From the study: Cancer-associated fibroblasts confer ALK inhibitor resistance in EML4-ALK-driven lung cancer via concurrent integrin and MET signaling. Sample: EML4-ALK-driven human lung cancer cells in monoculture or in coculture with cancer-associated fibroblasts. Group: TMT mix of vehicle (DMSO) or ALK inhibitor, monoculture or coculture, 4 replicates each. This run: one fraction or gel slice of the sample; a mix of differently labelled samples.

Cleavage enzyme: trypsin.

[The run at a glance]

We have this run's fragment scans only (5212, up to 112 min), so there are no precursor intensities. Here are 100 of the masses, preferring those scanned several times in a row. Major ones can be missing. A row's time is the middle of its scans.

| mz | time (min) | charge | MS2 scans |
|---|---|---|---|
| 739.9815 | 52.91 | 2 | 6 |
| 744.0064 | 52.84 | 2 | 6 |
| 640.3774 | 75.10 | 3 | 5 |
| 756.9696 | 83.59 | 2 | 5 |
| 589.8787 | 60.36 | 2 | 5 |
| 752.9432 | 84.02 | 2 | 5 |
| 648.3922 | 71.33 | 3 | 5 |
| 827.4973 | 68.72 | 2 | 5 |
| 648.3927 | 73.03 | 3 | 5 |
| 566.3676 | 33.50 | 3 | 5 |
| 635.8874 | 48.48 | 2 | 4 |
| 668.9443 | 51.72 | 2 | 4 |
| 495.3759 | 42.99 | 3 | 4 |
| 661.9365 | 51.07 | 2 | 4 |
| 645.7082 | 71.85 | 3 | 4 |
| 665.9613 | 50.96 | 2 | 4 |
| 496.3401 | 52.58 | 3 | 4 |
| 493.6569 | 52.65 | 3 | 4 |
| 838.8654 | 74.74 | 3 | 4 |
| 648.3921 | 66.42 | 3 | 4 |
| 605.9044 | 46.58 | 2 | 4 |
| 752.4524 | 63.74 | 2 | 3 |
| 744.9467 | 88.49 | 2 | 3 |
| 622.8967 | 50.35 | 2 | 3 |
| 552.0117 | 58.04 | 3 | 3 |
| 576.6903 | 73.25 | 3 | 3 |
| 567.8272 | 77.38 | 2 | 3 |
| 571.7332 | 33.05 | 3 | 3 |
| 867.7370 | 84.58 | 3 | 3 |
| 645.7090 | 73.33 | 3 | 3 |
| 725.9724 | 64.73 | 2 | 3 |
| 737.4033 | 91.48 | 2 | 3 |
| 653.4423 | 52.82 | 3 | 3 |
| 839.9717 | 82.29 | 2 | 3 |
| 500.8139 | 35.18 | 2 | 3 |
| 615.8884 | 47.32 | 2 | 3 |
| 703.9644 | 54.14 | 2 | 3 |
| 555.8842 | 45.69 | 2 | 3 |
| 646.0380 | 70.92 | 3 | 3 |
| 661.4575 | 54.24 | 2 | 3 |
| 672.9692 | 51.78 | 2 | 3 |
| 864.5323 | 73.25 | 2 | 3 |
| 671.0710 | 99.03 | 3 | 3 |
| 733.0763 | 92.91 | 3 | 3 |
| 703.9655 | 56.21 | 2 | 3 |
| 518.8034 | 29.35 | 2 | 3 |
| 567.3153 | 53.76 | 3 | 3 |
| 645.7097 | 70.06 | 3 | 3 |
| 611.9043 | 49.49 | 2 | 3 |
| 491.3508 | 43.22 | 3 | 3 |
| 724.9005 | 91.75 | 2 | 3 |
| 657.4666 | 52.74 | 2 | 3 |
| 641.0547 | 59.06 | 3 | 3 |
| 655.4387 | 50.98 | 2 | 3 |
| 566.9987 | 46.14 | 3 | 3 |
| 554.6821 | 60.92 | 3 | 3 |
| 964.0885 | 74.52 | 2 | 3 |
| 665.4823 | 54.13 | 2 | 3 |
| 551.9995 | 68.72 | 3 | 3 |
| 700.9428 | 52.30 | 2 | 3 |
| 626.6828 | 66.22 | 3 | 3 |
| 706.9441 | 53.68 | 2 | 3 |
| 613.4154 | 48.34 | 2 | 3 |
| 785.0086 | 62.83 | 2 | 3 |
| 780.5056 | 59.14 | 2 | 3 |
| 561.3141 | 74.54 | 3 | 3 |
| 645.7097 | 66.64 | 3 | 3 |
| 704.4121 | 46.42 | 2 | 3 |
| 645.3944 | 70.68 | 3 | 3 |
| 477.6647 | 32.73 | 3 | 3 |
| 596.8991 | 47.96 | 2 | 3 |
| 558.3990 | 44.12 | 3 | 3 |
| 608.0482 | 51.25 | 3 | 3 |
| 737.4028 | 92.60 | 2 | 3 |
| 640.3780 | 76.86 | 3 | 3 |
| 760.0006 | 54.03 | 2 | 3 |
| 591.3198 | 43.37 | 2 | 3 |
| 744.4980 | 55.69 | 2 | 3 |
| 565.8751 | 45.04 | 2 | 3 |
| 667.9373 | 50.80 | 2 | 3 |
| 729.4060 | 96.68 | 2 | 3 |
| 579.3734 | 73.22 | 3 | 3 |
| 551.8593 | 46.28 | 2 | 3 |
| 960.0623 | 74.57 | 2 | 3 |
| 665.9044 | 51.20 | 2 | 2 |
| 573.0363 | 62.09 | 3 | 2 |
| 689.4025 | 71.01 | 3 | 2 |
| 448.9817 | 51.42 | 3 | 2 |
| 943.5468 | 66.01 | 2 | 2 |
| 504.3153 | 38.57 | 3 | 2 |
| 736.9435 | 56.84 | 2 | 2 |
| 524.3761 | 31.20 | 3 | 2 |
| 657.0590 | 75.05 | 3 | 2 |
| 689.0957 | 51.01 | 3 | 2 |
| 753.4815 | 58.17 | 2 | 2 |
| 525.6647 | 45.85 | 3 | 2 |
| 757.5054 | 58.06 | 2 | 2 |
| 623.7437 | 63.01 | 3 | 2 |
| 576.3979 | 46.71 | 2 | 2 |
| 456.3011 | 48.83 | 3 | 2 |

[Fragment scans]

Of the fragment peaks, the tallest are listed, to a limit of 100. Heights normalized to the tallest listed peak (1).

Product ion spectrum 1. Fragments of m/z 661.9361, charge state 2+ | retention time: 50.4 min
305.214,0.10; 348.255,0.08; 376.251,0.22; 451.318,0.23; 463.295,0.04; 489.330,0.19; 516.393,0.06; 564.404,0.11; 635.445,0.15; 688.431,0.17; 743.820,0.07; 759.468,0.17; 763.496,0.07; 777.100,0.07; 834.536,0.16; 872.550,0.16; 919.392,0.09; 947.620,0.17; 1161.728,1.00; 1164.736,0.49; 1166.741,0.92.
Assigned peaks:
mz,ion
305.214,tag ion
348.255,a1+
376.251,b1+
451.318,y1+
489.330,b2+
564.404,y2+
635.445,y3+
688.431,b4+
759.468,b5+
763.496,y4+
834.536,y5+
872.550,b6+
947.620,y6+
Leading candidate: [TMTpro]-ALAQALK[TMTpro] (0.50) or [TMTpro]-ALAQAIK[TMTpro] (0.50)
The I/L forms fit the peaks equally well.
Source protein: Band 4.1-like protein 3 (EPB41L3, Q9Y2J2) (or a close relative)

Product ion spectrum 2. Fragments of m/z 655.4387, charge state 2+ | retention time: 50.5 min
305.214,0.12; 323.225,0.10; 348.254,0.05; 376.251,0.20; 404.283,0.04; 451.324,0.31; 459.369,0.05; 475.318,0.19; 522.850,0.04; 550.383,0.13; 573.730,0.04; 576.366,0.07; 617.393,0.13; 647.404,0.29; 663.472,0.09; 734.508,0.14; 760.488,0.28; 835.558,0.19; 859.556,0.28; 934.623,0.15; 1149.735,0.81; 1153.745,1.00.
Assigned peaks:
mz,ion
305.214,tag ion
348.254,a1+
376.251,b1+
451.324,y1+
475.318,b2+
550.383,y2+
576.366,b3+
647.404,b4+
663.472,y3+
734.508,y4+
760.488,b5+
835.558,y5+
859.556,b6+
934.623,y6+
Leading candidate: [TMTpro]-AVTALVK[TMTpro] (0.99)
Source protein: Importin-9 (IPO9, Q96P70)

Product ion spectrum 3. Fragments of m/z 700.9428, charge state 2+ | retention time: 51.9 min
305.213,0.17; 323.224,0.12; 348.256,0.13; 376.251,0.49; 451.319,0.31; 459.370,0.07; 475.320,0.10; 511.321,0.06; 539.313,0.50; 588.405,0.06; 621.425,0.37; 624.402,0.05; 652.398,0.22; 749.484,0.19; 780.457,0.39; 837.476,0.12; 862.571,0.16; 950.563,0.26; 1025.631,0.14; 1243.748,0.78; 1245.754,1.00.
Assigned peaks:
mz,ion
305.213,tag ion
348.256,a1+
376.251,b1+
451.319,y1+
511.321,a2+
539.313,b2+
621.425,y3+
624.402,a3+
652.398,b3+
749.484,y4+
780.457,b4+
837.476,b5+
862.571,y5+
950.563,b6+
1025.631,y6+
Leading candidate: [TMTpro]-AYIQGLK[TMTpro] (0.99)
Source protein: All-trans-retinol 13,14-reductase (RETSAT, Q6NUM9)

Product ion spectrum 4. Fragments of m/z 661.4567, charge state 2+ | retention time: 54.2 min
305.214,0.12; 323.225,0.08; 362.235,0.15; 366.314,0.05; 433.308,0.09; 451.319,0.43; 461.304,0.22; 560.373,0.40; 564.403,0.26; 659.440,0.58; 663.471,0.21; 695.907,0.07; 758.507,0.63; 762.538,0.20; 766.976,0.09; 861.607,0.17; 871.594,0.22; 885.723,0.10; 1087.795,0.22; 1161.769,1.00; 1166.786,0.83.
Assigned peaks:
mz,ion
305.214,tag ion
362.235,b1+
433.308,a2+
451.319,y1+
461.304,b2+
560.373,b3+
564.403,y2+
659.440,b4+
663.471,y3+
758.507,b5+
762.538,y4+
861.607,y5+
871.594,b6+
Leading candidate: [TMTpro]-GVVVVIK[TMTpro] (0.99)
Source protein: Large ribosomal subunit protein eL28 (RPL28, P46779)

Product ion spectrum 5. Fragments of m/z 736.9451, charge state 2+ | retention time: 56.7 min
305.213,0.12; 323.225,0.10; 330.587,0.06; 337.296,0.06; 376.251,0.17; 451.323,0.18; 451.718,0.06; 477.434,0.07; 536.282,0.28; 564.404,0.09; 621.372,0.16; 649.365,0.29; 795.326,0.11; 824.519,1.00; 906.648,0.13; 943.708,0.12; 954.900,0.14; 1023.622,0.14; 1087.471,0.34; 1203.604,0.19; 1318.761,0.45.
Assigned peaks:
mz,ion
305.213,tag ion
376.251,b1+
451.323,y1+
536.282,b2+
564.404,y2+
621.372,a3+
649.365,b3+
824.519,y4+
Leading candidate: [TMTpro]-AC[Carbamidomethyl]IPYLK[TMTpro] (0.98)
Source protein: Hydroxysteroid dehydrogenase-like protein 2 (HSDL2, Q6YN16)

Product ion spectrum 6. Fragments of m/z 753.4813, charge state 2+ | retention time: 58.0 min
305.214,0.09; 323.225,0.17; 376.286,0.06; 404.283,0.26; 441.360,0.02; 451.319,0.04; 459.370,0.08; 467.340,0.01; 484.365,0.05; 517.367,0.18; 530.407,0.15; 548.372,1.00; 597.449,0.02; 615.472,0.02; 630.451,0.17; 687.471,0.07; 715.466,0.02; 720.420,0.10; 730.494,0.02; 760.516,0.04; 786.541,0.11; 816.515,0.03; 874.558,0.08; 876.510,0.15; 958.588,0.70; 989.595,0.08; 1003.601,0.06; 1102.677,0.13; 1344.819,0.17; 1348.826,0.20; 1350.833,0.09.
Assigned peaks:
mz,ion
305.214,tag ion
376.286,a1+
404.283,b1+
451.319,y1+
517.367,b2+
548.372,y2+
630.451,b3+
687.471,b4+
720.420,y4+
786.541,b5+
876.510,y6+
958.588,b7+
989.595,y7+
1102.677,y8+
Leading candidate: [TMTpro]-VLLGVGDPK[TMTpro] (0.99)
Source protein: Nucleolar protein 56 (NOP56, O00567)

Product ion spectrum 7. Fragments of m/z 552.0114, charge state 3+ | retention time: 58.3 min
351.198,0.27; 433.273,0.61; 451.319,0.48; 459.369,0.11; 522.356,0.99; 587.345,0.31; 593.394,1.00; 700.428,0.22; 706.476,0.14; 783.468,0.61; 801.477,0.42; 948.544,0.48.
Assigned peaks:
mz,ion
433.273,b1+
451.319,y1+
522.356,y2+
587.345,b3+
593.394,y3+
700.428,b4+
706.476,y4+
783.468,b5-H2O+
801.477,b5+
948.544,b6+
Leading candidate: [TMTpro]-QPGITFIAAK[TMTpro] (0.99)
Source protein: Cathepsin D (CTSD, P07339)

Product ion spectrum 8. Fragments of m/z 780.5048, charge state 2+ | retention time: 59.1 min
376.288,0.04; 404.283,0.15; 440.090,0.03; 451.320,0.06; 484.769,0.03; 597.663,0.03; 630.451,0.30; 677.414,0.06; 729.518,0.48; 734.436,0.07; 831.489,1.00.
Assigned peaks:
mz,ion
376.288,a1+
404.283,b1+
451.320,y1+
630.451,b3+
677.414,y3+
729.518,b4+
734.436,y4+
831.489,y5+
Leading candidate: [TMTpro]-VLLVPGPEK[TMTpro] (0.99)
Source protein: Synaptic vesicle membrane protein VAT-1 homolog (VAT1, Q99536)

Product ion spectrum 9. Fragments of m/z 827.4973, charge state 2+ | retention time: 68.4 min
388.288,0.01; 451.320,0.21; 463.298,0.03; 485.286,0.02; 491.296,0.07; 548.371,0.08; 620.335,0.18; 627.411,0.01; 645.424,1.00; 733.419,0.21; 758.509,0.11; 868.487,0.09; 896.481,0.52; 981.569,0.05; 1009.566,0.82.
Assigned peaks:
mz,ion
451.320,y1+
463.298,a1+
491.296,b1+
548.371,y2+
620.335,b2+
627.411,y3-H2O+
645.424,y3+
733.419,b3+
758.509,y4+
868.487,a4+
896.481,b4+
981.569,a5+
1009.566,b5+
Leading candidate: [TMTpro]-WELYIPPK[TMTpro] (0.99)
Source protein: 1,4-alpha-glucan-branching enzyme (GBE1, Q04446)

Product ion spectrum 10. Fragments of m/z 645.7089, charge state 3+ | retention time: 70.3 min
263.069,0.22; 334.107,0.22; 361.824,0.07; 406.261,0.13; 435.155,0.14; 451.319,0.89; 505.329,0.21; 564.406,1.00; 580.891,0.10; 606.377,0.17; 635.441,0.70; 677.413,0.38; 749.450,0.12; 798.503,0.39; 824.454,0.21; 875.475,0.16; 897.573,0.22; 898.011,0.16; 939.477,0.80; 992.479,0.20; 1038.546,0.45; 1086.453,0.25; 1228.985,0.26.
Assigned peaks:
mz,ion
263.069,int(M[Oxidation]D)
334.107,int(AM[Oxidation]D)
406.261,b1+
435.155,int(TAM[Oxidation]D)
451.319,y1+
505.329,b2+
564.406,y2+
606.377,b3+
635.441,y3+
677.413,b4+
798.503,y4+
824.454,b5+
875.475,b6-CH4SO+
897.573,y5+
939.477,b6+
1038.546,b7+
Leading candidate: [TMTpro]-TVTAM[Oxidation]DVVYALK[TMTpro] (0.99)
Source protein: Histone H4 (H4C1, P62805)

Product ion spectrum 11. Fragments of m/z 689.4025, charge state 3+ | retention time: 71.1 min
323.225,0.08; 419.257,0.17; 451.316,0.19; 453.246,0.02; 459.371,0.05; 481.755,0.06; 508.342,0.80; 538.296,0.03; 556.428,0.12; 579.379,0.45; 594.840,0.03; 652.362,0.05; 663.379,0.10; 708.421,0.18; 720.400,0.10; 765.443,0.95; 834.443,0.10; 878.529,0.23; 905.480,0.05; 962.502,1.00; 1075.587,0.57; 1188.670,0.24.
Assigned peaks:
mz,ion
419.257,b1+
451.316,y1+
508.342,y2+
579.379,y3+
663.379,b3+
708.421,y4+
720.400,b4+
765.443,y5+
834.443,b5+
878.529,y6+
905.480,b6+
962.502,b7+
1075.587,b8+
1188.670,b9+
Leading candidate: [TMTpro]-NPFGNAGLLLGEAGK[TMTpro] (0.99)
Source protein: Very long-chain specific acyl-CoA dehydrogenase, mitochondrial (ACADVL, P49748)

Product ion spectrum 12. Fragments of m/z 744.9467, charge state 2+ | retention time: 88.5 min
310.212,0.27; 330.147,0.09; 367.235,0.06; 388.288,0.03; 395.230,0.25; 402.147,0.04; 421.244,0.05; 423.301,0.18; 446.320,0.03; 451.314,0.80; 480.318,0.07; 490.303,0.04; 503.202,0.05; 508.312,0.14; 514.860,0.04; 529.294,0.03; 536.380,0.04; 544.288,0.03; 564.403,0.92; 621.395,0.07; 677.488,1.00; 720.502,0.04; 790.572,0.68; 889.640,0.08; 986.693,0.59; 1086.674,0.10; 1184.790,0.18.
Assigned peaks:
mz,ion
310.212,int(PVI)
330.147,int(MPT)
395.230,int(PTPV)
402.147,b3+
451.314,y1+
503.202,b4+
508.312,int(PTPVI)
536.380,int(PVILL)
564.403,y2+
621.395,int(PTPVIL)
677.488,y3+
790.572,y4+
889.640,y5+
986.693,y6+
1184.790,y8+
Leading candidate: [Acetyl]-MMPTPVILLK[TMTpro] (0.99)
Source protein: T-complex protein 1 subunit eta (CCT7, Q99832)

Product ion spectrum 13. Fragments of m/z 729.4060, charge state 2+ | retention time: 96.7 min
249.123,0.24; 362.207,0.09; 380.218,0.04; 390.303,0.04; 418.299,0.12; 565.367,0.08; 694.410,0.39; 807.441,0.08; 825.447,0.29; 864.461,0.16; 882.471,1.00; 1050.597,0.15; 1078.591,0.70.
Assigned peaks:
mz,ion
249.123,int(FT)
362.207,y3-H2O+
380.218,y3+
390.303,a1+
418.299,b1+
565.367,b2+
694.410,b3+
807.441,b4-H2O+
825.447,b4+
864.461,b5-H2O+
882.471,b5+
1050.597,a7+
1078.591,b7+
Leading candidate: [TMTpro]-IFEMGPVFTL (0.99)
Source protein: Cytochrome c oxidase subunit 2 (MT-CO2, P00403)

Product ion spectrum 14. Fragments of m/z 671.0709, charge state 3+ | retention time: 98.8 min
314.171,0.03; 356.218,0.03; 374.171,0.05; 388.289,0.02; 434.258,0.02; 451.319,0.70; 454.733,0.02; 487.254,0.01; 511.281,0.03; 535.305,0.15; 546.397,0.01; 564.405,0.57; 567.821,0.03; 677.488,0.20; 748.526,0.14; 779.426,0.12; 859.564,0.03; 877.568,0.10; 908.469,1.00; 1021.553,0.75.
Assigned peaks:
mz,ion
314.171,int(IEA)
356.218,int(ELI)
374.171,int(PFE)
434.258,b1+
451.319,y1+
487.254,int(PFEL)
535.305,b2+
546.397,y2-H2O+
564.405,y2+
677.488,y3+
748.526,y4+
779.426,b4+
859.564,y5-H2O+
877.568,y5+
908.469,b5+
1021.553,b6+
Leading candidate: [TMTpro]-ETPFELIEALLK[TMTpro] (0.99)
Source protein: ATP-dependent RNA helicase A (DHX9, Q08211)

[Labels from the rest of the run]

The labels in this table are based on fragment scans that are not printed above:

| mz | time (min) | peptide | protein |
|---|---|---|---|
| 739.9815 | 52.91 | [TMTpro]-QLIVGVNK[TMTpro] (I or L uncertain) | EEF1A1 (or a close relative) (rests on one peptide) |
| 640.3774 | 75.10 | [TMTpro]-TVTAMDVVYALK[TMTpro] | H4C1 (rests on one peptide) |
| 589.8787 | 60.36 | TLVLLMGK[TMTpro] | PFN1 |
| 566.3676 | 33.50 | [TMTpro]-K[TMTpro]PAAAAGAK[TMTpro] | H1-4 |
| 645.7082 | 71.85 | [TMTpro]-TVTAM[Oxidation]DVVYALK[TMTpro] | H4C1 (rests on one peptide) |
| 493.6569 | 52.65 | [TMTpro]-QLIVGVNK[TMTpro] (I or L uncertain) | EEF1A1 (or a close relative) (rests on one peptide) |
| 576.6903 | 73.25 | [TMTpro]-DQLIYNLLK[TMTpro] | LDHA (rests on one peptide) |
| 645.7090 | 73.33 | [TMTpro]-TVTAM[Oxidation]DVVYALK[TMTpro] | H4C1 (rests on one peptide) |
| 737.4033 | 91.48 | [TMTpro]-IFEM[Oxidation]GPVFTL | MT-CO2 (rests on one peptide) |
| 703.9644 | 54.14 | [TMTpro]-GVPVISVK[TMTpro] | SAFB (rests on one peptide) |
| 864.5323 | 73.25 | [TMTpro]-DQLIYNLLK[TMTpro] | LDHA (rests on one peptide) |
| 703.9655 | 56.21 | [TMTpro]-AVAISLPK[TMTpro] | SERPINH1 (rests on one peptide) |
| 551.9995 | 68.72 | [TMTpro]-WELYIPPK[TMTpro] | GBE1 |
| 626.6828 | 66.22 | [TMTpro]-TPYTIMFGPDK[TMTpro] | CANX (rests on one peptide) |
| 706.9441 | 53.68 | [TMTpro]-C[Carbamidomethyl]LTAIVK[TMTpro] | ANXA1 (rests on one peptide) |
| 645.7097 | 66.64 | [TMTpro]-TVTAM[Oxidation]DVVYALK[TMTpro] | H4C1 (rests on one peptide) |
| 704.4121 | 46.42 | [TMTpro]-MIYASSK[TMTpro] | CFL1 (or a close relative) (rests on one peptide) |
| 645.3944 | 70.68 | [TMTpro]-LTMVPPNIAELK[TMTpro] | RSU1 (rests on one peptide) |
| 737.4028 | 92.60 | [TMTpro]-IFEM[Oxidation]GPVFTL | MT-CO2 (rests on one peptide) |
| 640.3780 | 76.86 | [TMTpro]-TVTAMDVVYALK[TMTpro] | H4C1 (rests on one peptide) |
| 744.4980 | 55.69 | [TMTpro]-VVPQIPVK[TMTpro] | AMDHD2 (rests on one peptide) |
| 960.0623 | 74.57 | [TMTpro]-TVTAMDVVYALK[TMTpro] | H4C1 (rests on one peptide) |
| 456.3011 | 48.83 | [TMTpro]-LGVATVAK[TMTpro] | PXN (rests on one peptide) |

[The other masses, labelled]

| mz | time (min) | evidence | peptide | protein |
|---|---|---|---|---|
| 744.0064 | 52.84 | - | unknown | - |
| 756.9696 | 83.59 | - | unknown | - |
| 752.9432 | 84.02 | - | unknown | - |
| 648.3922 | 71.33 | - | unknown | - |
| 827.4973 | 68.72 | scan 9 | [TMTpro]-WELYIPPK[TMTpro] | GBE1 |
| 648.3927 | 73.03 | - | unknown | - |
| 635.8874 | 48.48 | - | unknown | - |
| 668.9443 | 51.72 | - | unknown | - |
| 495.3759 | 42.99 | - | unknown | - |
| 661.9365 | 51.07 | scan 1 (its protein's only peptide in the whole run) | [TMTpro]-ALAQALK[TMTpro] (I or L uncertain) | EPB41L3 (or a close relative) (rests on one peptide) |
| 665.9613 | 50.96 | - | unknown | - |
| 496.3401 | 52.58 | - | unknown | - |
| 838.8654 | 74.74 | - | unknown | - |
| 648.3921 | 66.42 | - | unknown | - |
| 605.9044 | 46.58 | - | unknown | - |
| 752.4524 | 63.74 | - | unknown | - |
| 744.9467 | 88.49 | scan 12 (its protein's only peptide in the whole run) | [Acetyl]-MMPTPVILLK[TMTpro] | CCT7 (rests on one peptide) |
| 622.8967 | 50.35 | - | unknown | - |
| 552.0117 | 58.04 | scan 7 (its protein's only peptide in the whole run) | [TMTpro]-QPGITFIAAK[TMTpro] | CTSD (rests on one peptide) |
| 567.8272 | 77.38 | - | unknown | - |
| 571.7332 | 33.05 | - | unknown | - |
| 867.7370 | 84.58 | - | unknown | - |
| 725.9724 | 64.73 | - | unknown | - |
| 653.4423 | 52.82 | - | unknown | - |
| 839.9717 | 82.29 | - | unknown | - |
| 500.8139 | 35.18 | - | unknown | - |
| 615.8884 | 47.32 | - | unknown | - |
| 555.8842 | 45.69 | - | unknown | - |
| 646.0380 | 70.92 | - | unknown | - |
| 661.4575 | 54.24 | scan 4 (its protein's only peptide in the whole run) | [TMTpro]-GVVVVIK[TMTpro] | RPL28 (rests on one peptide) |
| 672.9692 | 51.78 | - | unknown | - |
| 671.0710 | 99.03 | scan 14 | [TMTpro]-ETPFELIEALLK[TMTpro] | DHX9 |
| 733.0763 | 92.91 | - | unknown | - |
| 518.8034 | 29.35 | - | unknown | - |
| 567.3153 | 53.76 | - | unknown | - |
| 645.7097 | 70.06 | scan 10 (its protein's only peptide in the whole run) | [TMTpro]-TVTAM[Oxidation]DVVYALK[TMTpro] | H4C1 (rests on one peptide) |
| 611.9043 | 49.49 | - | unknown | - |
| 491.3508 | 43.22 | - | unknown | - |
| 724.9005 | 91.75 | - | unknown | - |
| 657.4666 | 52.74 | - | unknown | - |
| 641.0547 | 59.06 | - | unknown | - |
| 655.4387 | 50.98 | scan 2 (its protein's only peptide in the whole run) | [TMTpro]-AVTALVK[TMTpro] | IPO9 (rests on one peptide) |
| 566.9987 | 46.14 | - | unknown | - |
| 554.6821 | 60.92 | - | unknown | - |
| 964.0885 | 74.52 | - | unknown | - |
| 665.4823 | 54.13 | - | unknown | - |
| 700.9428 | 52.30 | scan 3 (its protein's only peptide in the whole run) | [TMTpro]-AYIQGLK[TMTpro] | RETSAT (rests on one peptide) |
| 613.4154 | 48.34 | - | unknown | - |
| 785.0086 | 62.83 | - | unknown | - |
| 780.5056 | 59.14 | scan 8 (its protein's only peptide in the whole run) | [TMTpro]-VLLVPGPEK[TMTpro] | VAT1 (rests on one peptide) |
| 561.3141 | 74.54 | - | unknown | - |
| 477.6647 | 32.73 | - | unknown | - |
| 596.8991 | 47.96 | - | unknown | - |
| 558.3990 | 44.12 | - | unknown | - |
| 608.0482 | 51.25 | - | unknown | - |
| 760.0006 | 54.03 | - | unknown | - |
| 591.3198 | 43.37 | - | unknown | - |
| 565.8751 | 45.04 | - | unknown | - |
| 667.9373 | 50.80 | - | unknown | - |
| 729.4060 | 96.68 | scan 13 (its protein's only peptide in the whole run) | [TMTpro]-IFEMGPVFTL | MT-CO2 (rests on one peptide) |
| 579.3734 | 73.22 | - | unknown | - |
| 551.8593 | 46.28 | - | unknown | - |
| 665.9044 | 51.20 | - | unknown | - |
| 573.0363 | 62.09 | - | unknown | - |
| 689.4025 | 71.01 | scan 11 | [TMTpro]-NPFGNAGLLLGEAGK[TMTpro] | ACADVL |
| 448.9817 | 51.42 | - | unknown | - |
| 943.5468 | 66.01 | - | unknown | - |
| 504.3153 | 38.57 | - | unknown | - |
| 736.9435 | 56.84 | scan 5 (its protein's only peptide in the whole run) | [TMTpro]-AC[Carbamidomethyl]IPYLK[TMTpro] | HSDL2 (rests on one peptide) |
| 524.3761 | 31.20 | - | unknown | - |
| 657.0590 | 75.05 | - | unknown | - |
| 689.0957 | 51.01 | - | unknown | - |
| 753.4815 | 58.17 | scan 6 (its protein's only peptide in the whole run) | [TMTpro]-VLLGVGDPK[TMTpro] | NOP56 (rests on one peptide) |
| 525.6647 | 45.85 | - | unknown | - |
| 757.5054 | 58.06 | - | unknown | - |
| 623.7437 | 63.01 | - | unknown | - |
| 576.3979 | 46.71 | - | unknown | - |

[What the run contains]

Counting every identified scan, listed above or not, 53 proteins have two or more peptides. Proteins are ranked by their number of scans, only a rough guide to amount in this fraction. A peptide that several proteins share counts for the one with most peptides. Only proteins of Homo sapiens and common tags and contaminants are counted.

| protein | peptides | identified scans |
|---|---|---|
| 1,4-alpha-glucan-branching enzyme (GBE1, Q04446) | 2 | 10 |
| Adenylyl cyclase-associated protein 1 (CAP1, Q01518) | 3 | 9 |
| Neuroblast differentiation-associated protein AHNAK (AHNAK, Q09666) | 4 | 7 |
| Zyxin (ZYX, Q15942) | 2 | 6 |
| Glucose-6-phosphate isomerase (GPI, P06744) | 2 | 6 |
| Very long-chain specific acyl-CoA dehydrogenase, mitochondrial (ACADVL, P49748) | 3 | 5 |
| Talin-1 (TLN1, Q9Y490) | 3 | 5 |
| Histone H1.4 (H1-4, P10412) | 2 | 5 |
| ATP-dependent RNA helicase A (DHX9, Q08211) | 2 | 5 |
| Ras GTPase-activating-like protein IQGAP1 (IQGAP1, P46940) | 3 | 4 |
| Profilin-1 (PFN1, P07737) | 2 | 4 |
| Myoferlin (MYOF, Q9NZM1) | 2 | 4 |
| ATP-dependent DNA helicase Q1 (RECQL, P46063) | 2 | 4 |
| Stress-induced-phosphoprotein 1 (STIP1, P31948) | 2 | 4 |
| Non-selective voltage-gated ion channel VDAC3 (VDAC3, Q9Y277) | 2 | 4 |
| Succinate--CoA ligase [GDP-forming] subunit beta, mitochondrial (SUCLG2, Q96I99) | 2 | 3 |
| Tripeptidyl-peptidase 2 (TPP2, P29144) | 2 | 3 |
| ATP-binding cassette sub-family C member 4 (ABCC4, O15439) | 2 | 3 |
| Aldo-keto reductase family 1 member B1 (AKR1B1, P15121) | 2 | 3 |
| Cytoplasmic dynein 1 heavy chain 1 (DYNC1H1, Q14204) | 2 | 3 |
| ATPase family gene 2 protein homolog A (AFG2A, Q8NB90) | 2 | 3 |
| Myosin-9 (MYH9, P35579) | 2 | 3 |
| Leucine-rich PPR motif-containing protein, mitochondrial (LRPPRC, P42704) | 2 | 3 |
| Microtubule-actin cross-linking factor 1, isoforms 1/2/3/4/5 (MACF1, Q9UPN3) | 2 | 3 |
| Sterol carrier protein 2 (SCP2, P22307) | 2 | 3 |
| Ubiquitin-fold modifier 1 (UFM1, P61960) | 2 | 3 |
| Lanosterol synthase (LSS, P48449) | 2 | 3 |
| Ras-related protein Rab-34 (RAB34, Q9BZG1) | 2 | 3 |
| Dynamin-2 (DNM2, P50570) | 2 | 2 |
| Protein PRRC2A (PRRC2A, P48634) | 2 | 2 |
| Ankycorbin (RAI14, Q9P0K7) | 2 | 2 |
| Schlafen family member 5 (SLFN5, Q08AF3) | 2 | 2 |
| Endoplasmic reticulum resident protein 44 (ERP44, Q9BS26) | 2 | 2 |
| Puromycin-sensitive aminopeptidase-like protein (NPEPPSL1, A6NEC2) (or a close relative) | 2 | 2 |
| General transcription factor IIF subunit 2 (GTF2F2, P13984) | 2 | 2 |
| Golgin subfamily A member 4 (GOLGA4, Q13439) | 2 | 2 |
| Spectrin beta chain, non-erythrocytic 1 (SPTBN1, Q01082) (or a close relative) | 2 | 2 |
| TRPM8 channel-associated factor 1 (TCAF1, Q9Y4C2) | 2 | 2 |
| Ubiquitin-associated and SH3 domain-containing protein B (UBASH3B, Q8TF42) | 2 | 2 |
| Ras-related protein Rab-9A (RAB9A, P51151) (or a close relative) | 2 | 2 |
| GTPase-activating protein and VPS9 domain-containing protein 1 (GAPVD1, Q14C86) | 2 | 2 |
| Microtubule-associated protein 1B (MAP1B, P46821) | 2 | 2 |
| Unconventional myosin-Ib (MYO1B, O43795) | 2 | 2 |
| A-kinase anchor protein 12 (AKAP12, Q02952) | 2 | 2 |
| EF-hand domain-containing protein D2 (EFHD2, Q96C19) | 2 | 2 |
| Keratin, type I cytoskeletal 19 (KRT19, P08727) | 2 | 2 |
| Cyclin-dependent kinase 11B (CDK11B, P21127) | 2 | 2 |
| CTP synthase 2 (CTPS2, Q9NRF8) | 2 | 2 |
| Protein Red (IK, Q13123) | 2 | 2 |
| Large ribosomal subunit protein uL3m (MRPL3, P09001) | 2 | 2 |
| Septin-10 (SEPTIN10, Q9P0V9) | 2 | 2 |
| Spectrin alpha chain, non-erythrocytic 1 (SPTAN1, Q13813) | 2 | 2 |
| Phenylalanine--tRNA ligase beta subunit (FARSB, Q9NSD9) | 2 | 2 |